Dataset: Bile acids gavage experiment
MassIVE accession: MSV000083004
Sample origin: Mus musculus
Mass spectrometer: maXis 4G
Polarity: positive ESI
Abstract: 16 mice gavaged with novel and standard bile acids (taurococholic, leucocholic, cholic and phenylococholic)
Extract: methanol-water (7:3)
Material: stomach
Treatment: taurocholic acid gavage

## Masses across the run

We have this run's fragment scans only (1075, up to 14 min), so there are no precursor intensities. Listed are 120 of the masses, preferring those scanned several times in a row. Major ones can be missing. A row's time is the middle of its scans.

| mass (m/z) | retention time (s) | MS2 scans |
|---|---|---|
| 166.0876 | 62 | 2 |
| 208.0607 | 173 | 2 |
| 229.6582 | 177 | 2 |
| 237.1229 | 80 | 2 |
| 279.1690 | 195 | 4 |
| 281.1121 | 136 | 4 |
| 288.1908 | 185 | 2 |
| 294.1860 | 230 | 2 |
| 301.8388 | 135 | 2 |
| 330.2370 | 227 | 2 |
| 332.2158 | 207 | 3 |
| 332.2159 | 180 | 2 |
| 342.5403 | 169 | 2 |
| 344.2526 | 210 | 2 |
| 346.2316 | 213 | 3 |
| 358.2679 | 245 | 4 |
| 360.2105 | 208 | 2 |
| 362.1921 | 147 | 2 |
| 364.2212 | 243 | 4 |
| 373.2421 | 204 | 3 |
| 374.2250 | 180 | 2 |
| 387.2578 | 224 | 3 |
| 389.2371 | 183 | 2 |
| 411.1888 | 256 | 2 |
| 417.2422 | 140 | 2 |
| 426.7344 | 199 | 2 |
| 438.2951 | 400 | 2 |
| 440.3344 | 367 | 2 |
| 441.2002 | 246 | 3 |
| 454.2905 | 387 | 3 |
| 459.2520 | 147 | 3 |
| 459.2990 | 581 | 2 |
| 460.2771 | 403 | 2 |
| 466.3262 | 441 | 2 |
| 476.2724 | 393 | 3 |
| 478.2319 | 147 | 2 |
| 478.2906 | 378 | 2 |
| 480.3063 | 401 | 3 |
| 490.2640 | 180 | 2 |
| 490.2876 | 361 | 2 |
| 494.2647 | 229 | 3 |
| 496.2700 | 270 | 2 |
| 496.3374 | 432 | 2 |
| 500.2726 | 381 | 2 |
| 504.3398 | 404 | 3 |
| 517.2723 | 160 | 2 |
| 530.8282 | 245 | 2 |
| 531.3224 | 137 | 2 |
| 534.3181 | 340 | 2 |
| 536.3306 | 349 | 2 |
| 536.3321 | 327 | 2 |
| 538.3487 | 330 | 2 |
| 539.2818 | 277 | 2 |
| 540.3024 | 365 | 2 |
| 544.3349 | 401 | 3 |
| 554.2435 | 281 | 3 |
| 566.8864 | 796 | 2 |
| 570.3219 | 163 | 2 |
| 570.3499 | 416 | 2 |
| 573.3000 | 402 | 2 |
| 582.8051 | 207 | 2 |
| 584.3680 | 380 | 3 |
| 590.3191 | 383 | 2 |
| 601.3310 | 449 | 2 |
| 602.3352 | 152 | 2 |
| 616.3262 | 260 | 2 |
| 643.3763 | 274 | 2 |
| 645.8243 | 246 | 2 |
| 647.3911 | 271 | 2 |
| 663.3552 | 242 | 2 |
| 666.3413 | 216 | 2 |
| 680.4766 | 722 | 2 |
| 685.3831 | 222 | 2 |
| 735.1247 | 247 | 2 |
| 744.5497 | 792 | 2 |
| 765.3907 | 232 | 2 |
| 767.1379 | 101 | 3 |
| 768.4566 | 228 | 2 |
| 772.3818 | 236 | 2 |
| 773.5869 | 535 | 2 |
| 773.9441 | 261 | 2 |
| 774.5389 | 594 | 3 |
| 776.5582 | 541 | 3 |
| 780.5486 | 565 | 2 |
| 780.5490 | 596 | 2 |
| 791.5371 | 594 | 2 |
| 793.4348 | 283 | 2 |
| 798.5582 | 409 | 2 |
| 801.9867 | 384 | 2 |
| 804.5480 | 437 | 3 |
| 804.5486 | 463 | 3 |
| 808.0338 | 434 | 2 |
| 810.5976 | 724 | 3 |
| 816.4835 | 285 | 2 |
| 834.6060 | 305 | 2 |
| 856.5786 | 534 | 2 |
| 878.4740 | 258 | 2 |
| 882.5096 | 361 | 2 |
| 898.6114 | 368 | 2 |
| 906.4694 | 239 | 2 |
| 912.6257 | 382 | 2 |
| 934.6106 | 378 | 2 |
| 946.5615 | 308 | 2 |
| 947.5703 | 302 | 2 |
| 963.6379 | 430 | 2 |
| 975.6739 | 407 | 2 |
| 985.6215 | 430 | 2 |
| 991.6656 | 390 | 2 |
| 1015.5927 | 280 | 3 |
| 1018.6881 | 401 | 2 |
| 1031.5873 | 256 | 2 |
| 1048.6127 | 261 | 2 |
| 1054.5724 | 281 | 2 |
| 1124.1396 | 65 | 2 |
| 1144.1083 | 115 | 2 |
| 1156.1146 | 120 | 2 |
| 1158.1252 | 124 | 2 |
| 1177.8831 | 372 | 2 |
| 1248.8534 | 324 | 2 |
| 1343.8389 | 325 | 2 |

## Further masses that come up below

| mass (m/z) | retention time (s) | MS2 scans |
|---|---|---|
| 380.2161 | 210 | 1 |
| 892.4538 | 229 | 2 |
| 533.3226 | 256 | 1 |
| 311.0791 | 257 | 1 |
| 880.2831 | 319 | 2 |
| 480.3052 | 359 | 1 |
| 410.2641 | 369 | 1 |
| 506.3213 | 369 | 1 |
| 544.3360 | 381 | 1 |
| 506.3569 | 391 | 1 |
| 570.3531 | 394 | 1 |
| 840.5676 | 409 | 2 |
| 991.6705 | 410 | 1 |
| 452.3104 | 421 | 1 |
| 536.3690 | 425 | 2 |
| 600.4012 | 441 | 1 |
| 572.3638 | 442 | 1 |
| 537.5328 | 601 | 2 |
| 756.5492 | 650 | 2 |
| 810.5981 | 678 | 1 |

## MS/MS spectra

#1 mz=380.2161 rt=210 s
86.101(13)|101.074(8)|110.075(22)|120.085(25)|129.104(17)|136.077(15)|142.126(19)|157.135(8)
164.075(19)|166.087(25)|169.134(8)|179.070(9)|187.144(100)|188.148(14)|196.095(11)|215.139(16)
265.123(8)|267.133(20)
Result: Tentatively Thr-Leu-Phe, CC(C)CC(NC(=O)C(N)C(C)O)C(=O)NC(Cc1ccccc1)C(=O)O or a related isomer (C19H29N3O5, [M+H]+). Estimated probability 0.50.
Assigned peaks:
  m/z 267.133 C13H19N2O4+
  m/z 265.123 C18H17O2+
  m/z 215.139 C10H19N2O3+
  m/z 187.144 C9H19N2O2+
  m/z 169.134 C9H17N2O+
  m/z 166.087 C9H12NO2+
Candidates for C19H29N3O5 [M+H]+, with the chance of each:
  0.23 Thr-Leu-Phe, CC(C)CC(NC(=O)C(N)C(C)O)C(=O)NC(Cc1ccccc1)C(=O)O
  0.19 Thr-Ile-Phe, CCC(C)C(NC(=O)C(N)C(C)O)C(=O)NC(Cc1ccccc1)C(=O)O
  0.05 Ile-Thr-Phe, CCC(C)C(N)C(=O)NC(C(=O)NC(Cc1ccccc1)C(=O)O)C(C)O
  0.04 Leu-Thr-Phe, CC(C)CC(N)C(=O)NC(C(=O)NC(Cc1ccccc1)C(=O)O)C(C)O
  0.49 other

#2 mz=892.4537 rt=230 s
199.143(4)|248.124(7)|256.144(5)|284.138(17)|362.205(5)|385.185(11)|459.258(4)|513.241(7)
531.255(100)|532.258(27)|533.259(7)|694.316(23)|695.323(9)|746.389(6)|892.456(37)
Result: Likely CC(C)C(N)C(=O)NC(C(=O)NC(Cc1ccc(O)cc1)C(=O)N1CCCC1C(=O)NC(Cc1c[nH]c2ccccc12)C(=O)NC(C(=O)NC(CCC(N)=O)C(=O)O)C(C)O)C(C)C or a close isomer (C44H61N9O11, [M+H]+). Estimated probability 0.77. Class: Polypeptides.
Assigned peaks:
  m/z 892.456 precursor
  m/z 694.316 C29H44N9O11+
  m/z 256.144 C15H18N3O+
  m/z 248.124 C9H18N3O5+

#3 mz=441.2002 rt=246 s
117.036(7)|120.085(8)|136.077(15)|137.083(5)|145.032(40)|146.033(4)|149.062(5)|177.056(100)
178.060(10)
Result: Likely Diferuloyl putrescine, COc1cc(C=CC(=O)NCCCCNC(=O)C=Cc2ccc(O)c(OC)c2)ccc1O or a close isomer (C24H28N2O6, [M+H]+). A better scan would help confirm this. Estimated probability 0.71.
Assigned peaks:
  m/z 177.056 C10H9O3+
Candidates for C24H28N2O6 [M+H]+, with the chance of each:
  0.42 Diferuloyl putrescine, COc1cc(C=CC(=O)NCCCCNC(=O)C=Cc2ccc(O)c(OC)c2)ccc1O
  0.12 COc1ccc(C=CC(=O)NCCCCNC(=O)C=Cc2ccc(OC)c(O)c2)cc1O
  0.46 other

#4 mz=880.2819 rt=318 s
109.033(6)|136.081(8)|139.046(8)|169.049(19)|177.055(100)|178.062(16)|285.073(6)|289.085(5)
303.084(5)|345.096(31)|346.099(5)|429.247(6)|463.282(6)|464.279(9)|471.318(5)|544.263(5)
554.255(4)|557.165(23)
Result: [M+NH4]+ of C40H46O21: COc1cc(C=CC(=O)OCC2OC(COC(C)=O)(OC3OC(COC(C)=O)C(OC(C)=O)C(O)C3OC(C)=O)C(OC(=O)C=Cc3ccc(O)c(OC)c3)C2O)ccc1O, or an isomer much like it. Estimated probability 0.93. Class: Carboxylic acids and derivatives.
Assigned peaks:
  m/z 557.165 C28H29O12+
  m/z 554.255 C34H36NO6+
  m/z 464.279 C29H38NO4+
  m/z 345.096 C18H17O7+
  m/z 177.055 C10H9O3+
  m/z 169.049 C8H9O4+
Candidates for C40H46O21 [M+NH4]+, with the chance of each:
  0.40 COc1cc(C=CC(=O)OCC2OC(COC(C)=O)(OC3OC(COC(C)=O)C(OC(C)=O)C(O)C3OC(C)=O)C(OC(=O)C=Cc3ccc(O)c(OC)c3)C2O)ccc1O
  0.23 COc1cc(C=CC(=O)OCC2OC(COC(C)=O)(OC3OC(COC(C)=O)C(O)C(OC(C)=O)C3OC(C)=O)C(OC(=O)C=Cc3ccc(O)c(OC)c3)C2O)ccc1O
  0.17 COc1cc(C=CC(=O)OCC2OC(COC(C)=O)(OC3OC(COC(C)=O)C(OC(C)=O)C(OC(C)=O)C3O)C(OC(=O)C=Cc3ccc(O)c(OC)c3)C2O)ccc1O
  0.20 other

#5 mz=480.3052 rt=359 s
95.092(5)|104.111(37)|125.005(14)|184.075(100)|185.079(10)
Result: A weak lead: LPC 15:1, C23H46NO7P, [M+H]+. A better scan would help confirm this. Estimated probability 0.62.
Assigned peaks:
  m/z 184.075 C5H15NO4P+

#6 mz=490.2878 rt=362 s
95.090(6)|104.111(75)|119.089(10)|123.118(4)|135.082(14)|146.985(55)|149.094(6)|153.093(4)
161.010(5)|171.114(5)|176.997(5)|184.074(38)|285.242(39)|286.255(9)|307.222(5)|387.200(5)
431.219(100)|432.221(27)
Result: A weak lead: LPC 14:0, C22H46NO7P, [M+Na]+. Estimated probability 0.67.
Assigned peaks:
  m/z 431.219 C19H37NaO7P+ (loss of C3H9N)
  m/z 285.242 C17H33O3+
  m/z 149.094 C8H14NaO+
  m/z 146.985 C4H4O4P+

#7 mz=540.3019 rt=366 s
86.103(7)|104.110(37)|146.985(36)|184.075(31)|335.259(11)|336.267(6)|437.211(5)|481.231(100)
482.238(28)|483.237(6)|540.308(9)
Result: Likely the lipid LPC 18:3 (C26H48NO7P, [M+Na]+). Estimated probability 0.88.
Assigned peaks:
  m/z 540.308 precursor
  m/z 481.231 C23H39NaO7P+ (loss of C3H9N)
  m/z 335.259 C21H35O3+
  m/z 184.075 C12H10NO+
  m/z 146.985 C4H4O4P+

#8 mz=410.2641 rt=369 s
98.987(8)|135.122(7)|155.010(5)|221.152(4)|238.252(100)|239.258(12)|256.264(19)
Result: Likely the lipid LPE O-14:1 (C19H40NO6P, [M+H]+). Estimated probability 0.76.
Assigned peaks:
  m/z 256.264 C16H34NO+
  m/z 238.252 C16H32N+
  m/z 155.010 C3H8O5P+

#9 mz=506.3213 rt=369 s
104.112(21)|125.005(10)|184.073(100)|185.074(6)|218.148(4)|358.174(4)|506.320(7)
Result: A weak lead: LPC 17:2, C25H48NO7P, [M+H]+. A better scan would help confirm this. Estimated probability 0.92.
Assigned peaks:
  m/z 506.320 precursor
  m/z 184.073 C5H15NO4P+

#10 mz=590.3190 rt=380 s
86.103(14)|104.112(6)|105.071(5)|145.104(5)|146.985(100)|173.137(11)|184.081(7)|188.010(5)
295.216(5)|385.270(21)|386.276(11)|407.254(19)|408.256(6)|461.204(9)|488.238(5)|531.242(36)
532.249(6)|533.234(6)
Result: A weak lead: LPC 22:6, C30H50NO7P, [M+Na]+. A better scan would help confirm this. Estimated probability 0.58.
Assigned peaks:
  m/z 146.985 C4H4O4P+
  m/z 105.071 C8H9+

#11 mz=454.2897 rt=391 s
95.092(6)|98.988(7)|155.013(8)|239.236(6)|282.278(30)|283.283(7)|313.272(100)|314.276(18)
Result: [M+H]+ of LPE 16:0, C21H44NO7P (rule-based lipid annotation).
Assigned peaks:
  m/z 239.236 C16H31O+

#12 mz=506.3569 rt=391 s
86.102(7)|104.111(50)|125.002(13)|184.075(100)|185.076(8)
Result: A weak lead: LPC O-18:2, C26H52NO6P, [M+H]+. A better scan would help confirm this. Estimated probability 0.67.
Assigned peaks:
  m/z 184.075 C12H10NO+

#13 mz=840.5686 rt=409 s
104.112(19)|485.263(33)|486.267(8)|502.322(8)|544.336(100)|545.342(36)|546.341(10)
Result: A weak lead: PC 36:2;O2, C44H84NO10P, [M+Na]+. Another ion of the same compound would help confirm this. Estimated probability 0.65.
Assigned peaks:
  m/z 544.336 C26H52NNaO7P+

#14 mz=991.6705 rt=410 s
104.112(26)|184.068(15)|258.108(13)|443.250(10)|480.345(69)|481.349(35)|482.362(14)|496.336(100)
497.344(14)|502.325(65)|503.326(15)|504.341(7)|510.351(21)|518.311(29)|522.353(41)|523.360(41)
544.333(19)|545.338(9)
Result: A weak lead: LPC 16:0, C24H50NO7P, [2M+H]+. Another ion of the same compound would help confirm this. Estimated probability 0.68.
Assigned peaks:
  m/z 480.345 C24H51NO6P+

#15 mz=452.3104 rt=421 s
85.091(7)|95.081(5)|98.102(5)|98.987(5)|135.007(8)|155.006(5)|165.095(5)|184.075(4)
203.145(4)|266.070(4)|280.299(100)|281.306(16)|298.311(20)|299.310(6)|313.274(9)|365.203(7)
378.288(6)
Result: A weak lead: LPE O-17:1, C22H46NO6P, [M+H]+. A better scan would help confirm this. Estimated probability 0.55.
Assigned peaks:
  m/z 313.274 C19H37O3+
  m/z 298.311 C19H40NO+
  m/z 280.299 C19H38N+

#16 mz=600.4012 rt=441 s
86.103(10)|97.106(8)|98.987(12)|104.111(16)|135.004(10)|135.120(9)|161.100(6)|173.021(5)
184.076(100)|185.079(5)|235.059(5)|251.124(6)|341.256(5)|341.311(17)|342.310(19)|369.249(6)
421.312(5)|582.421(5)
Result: Likely the lipid LPC 24:4 (C32H58NO7P, [M+H]+). A better scan would help confirm this. Estimated probability 0.78.
Assigned peaks:
  m/z 421.312 C29H41O2+
  m/z 184.076 C12H10NO+
  m/z 173.021 C3H10O6P+

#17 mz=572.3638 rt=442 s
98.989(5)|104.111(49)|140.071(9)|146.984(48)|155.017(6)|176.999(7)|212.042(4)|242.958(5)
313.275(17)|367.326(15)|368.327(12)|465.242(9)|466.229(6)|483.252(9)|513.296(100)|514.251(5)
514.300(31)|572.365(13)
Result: Likely the lipid LPC 20:1 (C28H56NO7P, [M+Na]+). A better scan would help confirm this. Estimated probability 0.71.
Assigned peaks:
  m/z 572.365 precursor
  m/z 513.296 C25H47NaO7P+ (loss of C3H9N)
  m/z 313.275 C19H37O3+
  m/z 146.984 C4H4O4P+
  m/z 140.071 C7H10NO2+

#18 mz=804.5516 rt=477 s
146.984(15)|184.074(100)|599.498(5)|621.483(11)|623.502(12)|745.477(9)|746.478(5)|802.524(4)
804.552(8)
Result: [M+H]+ of PC 38:7, C46H78NO8P. Estimated probability 0.92.
Assigned peaks:
  m/z 804.552 precursor
  m/z 746.478 C42H69NO8P+ (loss of C4H10)
  m/z 184.074 C5H15NO4P+
  m/z 146.984 C4H4O4P+

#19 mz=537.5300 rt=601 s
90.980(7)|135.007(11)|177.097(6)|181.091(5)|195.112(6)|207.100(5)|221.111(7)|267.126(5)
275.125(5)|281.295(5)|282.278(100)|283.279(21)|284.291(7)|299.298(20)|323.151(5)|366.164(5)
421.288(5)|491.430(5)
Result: Tentatively N-[2-(hexadecanoylamino)ethyl]hexadecanamide, CCCCCCCCCCCCCCCC(=O)NCCNC(=O)CCCCCCCCCCCCCCC or a related isomer (C34H68N2O2, [M+H]+). A better scan would help confirm this. Estimated probability 0.58.
Assigned peaks:
  m/z 282.278 C18H36NO+
  m/z 281.295 C18H37N2+

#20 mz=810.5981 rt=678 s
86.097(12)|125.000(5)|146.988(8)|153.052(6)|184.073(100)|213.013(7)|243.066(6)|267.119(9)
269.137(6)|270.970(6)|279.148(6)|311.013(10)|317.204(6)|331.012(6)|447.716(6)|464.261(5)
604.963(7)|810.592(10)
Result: PC 38:4, C46H84NO8P, [M+H]+; phosphatidylcholine by its class-specific fragments.
Assigned peaks:
  m/z 243.066 C14H11O4+
  m/z 184.073 C5H15NO4P+
  m/z 125.000 C2H6O4P+
  m/z 86.097 C5H12N+

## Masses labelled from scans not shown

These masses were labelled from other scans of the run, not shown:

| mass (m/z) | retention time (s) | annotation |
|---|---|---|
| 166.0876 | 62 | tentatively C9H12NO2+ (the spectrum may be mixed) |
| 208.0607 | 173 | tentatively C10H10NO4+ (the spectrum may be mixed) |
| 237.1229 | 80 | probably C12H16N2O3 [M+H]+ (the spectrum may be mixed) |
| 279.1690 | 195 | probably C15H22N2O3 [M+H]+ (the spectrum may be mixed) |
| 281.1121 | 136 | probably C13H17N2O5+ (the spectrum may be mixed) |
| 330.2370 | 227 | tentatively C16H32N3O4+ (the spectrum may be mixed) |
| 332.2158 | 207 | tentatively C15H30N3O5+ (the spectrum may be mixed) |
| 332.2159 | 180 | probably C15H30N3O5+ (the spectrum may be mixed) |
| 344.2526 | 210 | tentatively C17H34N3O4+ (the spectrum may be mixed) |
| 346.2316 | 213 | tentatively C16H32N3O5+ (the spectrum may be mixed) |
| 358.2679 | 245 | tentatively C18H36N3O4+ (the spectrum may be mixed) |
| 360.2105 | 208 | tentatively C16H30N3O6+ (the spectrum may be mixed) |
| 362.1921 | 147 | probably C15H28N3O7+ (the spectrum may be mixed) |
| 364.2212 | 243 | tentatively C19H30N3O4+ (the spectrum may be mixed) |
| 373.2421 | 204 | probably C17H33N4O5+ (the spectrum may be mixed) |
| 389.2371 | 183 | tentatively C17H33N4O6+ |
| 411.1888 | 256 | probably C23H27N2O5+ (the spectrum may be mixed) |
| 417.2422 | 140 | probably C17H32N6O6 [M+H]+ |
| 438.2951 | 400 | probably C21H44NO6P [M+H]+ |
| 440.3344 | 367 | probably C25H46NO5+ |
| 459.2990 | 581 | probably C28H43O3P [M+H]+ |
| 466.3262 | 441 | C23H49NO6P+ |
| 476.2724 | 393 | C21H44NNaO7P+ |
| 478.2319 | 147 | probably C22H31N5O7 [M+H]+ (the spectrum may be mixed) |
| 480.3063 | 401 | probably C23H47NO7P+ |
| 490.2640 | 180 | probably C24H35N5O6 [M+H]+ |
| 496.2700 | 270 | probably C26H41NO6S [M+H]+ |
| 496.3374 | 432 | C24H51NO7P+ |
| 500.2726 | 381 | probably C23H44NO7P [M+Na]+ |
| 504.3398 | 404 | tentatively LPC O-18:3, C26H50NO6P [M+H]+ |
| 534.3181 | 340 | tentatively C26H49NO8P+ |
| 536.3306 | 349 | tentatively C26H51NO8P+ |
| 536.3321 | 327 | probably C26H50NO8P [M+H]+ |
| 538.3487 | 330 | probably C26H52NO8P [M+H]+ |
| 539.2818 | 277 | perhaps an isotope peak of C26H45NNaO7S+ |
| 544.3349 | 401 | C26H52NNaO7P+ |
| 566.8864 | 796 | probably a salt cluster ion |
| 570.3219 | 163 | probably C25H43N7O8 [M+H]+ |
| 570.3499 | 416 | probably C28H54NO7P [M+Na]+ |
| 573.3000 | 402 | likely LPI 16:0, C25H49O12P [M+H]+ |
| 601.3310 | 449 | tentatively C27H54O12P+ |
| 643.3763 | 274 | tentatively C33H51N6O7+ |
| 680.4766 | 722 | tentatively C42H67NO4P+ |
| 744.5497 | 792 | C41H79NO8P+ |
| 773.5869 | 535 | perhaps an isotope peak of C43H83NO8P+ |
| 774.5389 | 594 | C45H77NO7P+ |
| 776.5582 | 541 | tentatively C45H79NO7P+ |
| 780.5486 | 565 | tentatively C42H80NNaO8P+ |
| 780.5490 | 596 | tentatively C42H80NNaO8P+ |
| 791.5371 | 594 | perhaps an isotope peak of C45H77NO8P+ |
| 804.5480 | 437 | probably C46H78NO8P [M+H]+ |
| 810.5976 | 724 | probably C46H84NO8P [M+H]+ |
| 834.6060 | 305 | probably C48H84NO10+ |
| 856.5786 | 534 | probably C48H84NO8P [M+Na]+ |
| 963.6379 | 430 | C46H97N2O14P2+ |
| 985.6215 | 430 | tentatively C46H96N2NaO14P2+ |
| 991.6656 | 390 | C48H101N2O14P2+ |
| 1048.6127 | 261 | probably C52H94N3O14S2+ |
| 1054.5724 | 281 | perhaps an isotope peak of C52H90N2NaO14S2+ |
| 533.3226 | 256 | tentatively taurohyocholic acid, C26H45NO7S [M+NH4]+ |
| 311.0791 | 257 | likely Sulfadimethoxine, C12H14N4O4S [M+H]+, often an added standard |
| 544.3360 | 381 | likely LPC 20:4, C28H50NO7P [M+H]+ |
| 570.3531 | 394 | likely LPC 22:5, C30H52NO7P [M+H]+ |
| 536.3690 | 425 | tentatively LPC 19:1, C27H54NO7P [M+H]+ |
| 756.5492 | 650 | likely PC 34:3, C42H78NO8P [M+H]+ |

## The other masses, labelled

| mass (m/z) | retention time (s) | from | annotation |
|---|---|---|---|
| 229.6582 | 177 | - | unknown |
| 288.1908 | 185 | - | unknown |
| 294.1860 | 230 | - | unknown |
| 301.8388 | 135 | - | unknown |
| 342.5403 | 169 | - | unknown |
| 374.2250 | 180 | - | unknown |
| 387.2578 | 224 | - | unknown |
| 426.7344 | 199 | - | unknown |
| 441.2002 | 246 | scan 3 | likely Diferuloyl putrescine or an isomer, C24H28N2O6 [M+H]+ |
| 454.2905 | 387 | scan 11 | LPE 16:0, C21H44NO7P [M+H]+ |
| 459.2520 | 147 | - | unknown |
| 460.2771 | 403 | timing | probably [M+Na]+ of the molecule that gives 438.2951 (C21H44NO6P) |
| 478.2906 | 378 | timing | probably [M+H]+ of the molecule that gives 500.2726 (C23H44NO7P) |
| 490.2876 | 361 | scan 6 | tentatively LPC 14:0, C22H46NO7P [M+Na]+ |
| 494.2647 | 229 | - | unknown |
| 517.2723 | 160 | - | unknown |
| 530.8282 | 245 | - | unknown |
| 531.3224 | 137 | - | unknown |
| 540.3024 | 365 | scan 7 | likely LPC 18:3, C26H48NO7P [M+Na]+ |
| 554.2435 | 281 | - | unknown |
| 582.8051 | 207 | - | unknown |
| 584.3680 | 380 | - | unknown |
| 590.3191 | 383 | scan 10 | tentatively LPC 22:6, C30H50NO7P [M+Na]+ |
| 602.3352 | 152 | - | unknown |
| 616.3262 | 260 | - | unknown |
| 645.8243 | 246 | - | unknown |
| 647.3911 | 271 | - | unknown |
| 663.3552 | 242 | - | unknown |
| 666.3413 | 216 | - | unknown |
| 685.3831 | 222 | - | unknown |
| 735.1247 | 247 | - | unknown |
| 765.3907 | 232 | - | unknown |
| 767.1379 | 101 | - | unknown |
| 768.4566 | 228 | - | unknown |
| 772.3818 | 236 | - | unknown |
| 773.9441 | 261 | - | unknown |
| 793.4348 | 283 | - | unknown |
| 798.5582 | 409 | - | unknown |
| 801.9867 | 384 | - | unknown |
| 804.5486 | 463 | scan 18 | PC 38:7, C46H78NO8P [M+H]+ |
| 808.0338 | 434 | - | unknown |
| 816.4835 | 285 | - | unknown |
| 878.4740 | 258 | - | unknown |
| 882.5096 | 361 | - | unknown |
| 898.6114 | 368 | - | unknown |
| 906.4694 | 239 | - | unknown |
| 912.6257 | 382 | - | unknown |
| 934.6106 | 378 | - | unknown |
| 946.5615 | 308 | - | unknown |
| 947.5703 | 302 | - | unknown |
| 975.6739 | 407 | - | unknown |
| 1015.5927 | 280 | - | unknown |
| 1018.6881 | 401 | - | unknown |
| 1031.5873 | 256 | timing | probably [2M+H]+ of the molecule that gives 533.3226 (tentatively taurohyocholic acid) |
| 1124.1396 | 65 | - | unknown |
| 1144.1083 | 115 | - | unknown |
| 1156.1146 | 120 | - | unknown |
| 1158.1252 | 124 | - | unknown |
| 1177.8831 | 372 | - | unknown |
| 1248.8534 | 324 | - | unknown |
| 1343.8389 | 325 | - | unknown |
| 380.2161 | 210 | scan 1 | tentatively Thr-Leu-Phe or an isomer, C19H29N3O5 [M+H]+ |
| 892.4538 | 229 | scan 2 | likely CC(C)C(N)C(=O)NC(C(=O)NC(Cc1ccc(O)cc1)C(=O)N1CCCC1C(=O)NC(Cc1c[nH]c2ccccc12)C(=O)NC(C(=O)NC(CCC(N)=O)C(=O)O)C(C)O)C(C)C or an isomer, C44H61N9O11 [M+H]+ |
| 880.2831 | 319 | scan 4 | COc1cc(C=CC(=O)OCC2OC(COC(C)=O)(OC3OC(COC(C)=O)C(OC(C)=O)C(O)C3OC(C)=O)C(OC(=O)C=Cc3ccc(O)c(OC)c3)C2O)ccc1O or an isomer, C40H46O21 [M+NH4]+ |
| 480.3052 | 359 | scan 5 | tentatively LPC 15:1, C23H46NO7P [M+H]+ |
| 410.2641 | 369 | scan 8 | likely LPE O-14:1, C19H40NO6P [M+H]+ |
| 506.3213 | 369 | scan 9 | tentatively LPC 17:2, C25H48NO7P [M+H]+ |
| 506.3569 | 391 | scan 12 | tentatively LPC O-18:2, C26H52NO6P [M+H]+ |
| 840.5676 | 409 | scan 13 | tentatively PC 36:2;O2, C44H84NO10P [M+Na]+ |
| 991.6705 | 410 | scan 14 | tentatively LPC 16:0, C24H50NO7P [2M+H]+ |
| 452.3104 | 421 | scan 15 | tentatively LPE O-17:1, C22H46NO6P [M+H]+ |
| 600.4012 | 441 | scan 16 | likely LPC 24:4, C32H58NO7P [M+H]+ |
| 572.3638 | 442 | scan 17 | likely LPC 20:1, C28H56NO7P [M+Na]+ |
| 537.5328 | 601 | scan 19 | tentatively N-[2-(hexadecanoylamino)ethyl]hexadecanamide or an isomer, C34H68N2O2 [M+H]+, usually a lab contaminant |
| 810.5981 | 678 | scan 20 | PC 38:4, C46H84NO8P [M+H]+ |

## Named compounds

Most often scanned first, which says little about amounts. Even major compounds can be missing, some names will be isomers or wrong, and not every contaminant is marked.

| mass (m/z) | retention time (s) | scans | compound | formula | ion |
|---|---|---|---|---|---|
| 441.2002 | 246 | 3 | likely Diferuloyl putrescine or an isomer | C24H28N2O6 | [M+H]+ |
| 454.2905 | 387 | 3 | LPE 16:0 | C21H44NO7P | [M+H]+ |
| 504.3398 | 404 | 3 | tentatively LPC O-18:3 | C26H50NO6P | [M+H]+ |
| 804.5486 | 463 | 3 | PC 38:7 | C46H78NO8P | [M+H]+ |
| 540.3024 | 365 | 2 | likely LPC 18:3 | C26H48NO7P | [M+Na]+ |
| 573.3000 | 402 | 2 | likely LPI 16:0 | C25H49O12P | [M+H]+ |
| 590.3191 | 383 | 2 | tentatively LPC 22:6 | C30H50NO7P | [M+Na]+ |
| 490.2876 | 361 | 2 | tentatively LPC 14:0 | C22H46NO7P | [M+Na]+ |
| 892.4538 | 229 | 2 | likely CC(C)C(N)C(=O)NC(C(=O)NC(Cc1ccc(O)cc1)C(=O)N1CCCC1C(=O)NC(Cc1c[nH]c2ccccc12)C(=O)NC(C(=O)NC(CCC(N)=O)C(=O)O)C(C)O)C(C)C or an isomer | C44H61N9O11 | [M+H]+ |
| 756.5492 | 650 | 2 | likely PC 34:3 | C42H78NO8P | [M+H]+ |
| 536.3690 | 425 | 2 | tentatively LPC 19:1 | C27H54NO7P | [M+H]+ |
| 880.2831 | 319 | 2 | COc1cc(C=CC(=O)OCC2OC(COC(C)=O)(OC3OC(COC(C)=O)C(OC(C)=O)C(O)C3OC(C)=O)C(OC(=O)C=Cc3ccc(O)c(OC)c3)C2O)ccc1O or an isomer | C40H46O21 | [M+NH4]+ |
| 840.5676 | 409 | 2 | tentatively PC 36:2;O2 | C44H84NO10P | [M+Na]+ |
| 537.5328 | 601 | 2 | tentatively N-[2-(hexadecanoylamino)ethyl]hexadecanamide or an isomer, usually a lab contaminant | C34H68N2O2 | [M+H]+ |
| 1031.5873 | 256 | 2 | tentatively taurohyocholic acid | C26H45NO7S | probably [2M+H]+ |
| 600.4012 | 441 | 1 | likely LPC 24:4 | C32H58NO7P | [M+H]+ |
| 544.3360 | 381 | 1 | likely LPC 20:4 | C28H50NO7P | [M+H]+ |
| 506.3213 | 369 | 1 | tentatively LPC 17:2 | C25H48NO7P | [M+H]+ |
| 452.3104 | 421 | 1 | tentatively LPE O-17:1 | C22H46NO6P | [M+H]+ |
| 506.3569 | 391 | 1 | tentatively LPC O-18:2 | C26H52NO6P | [M+H]+ |
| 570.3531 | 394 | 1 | likely LPC 22:5 | C30H52NO7P | [M+H]+ |
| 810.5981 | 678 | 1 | PC 38:4 | C46H84NO8P | [M+H]+ |
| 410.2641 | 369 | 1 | likely LPE O-14:1 | C19H40NO6P | [M+H]+ |
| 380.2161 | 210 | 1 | tentatively Thr-Leu-Phe or an isomer | C19H29N3O5 | [M+H]+ |
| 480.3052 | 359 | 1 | tentatively LPC 15:1 | C23H46NO7P | [M+H]+ |
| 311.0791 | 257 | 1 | likely Sulfadimethoxine, often an added standard | C12H14N4O4S | [M+H]+ |
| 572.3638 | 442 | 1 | likely LPC 20:1 | C28H56NO7P | [M+Na]+ |
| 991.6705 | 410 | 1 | tentatively LPC 16:0 | C24H50NO7P | [2M+H]+ |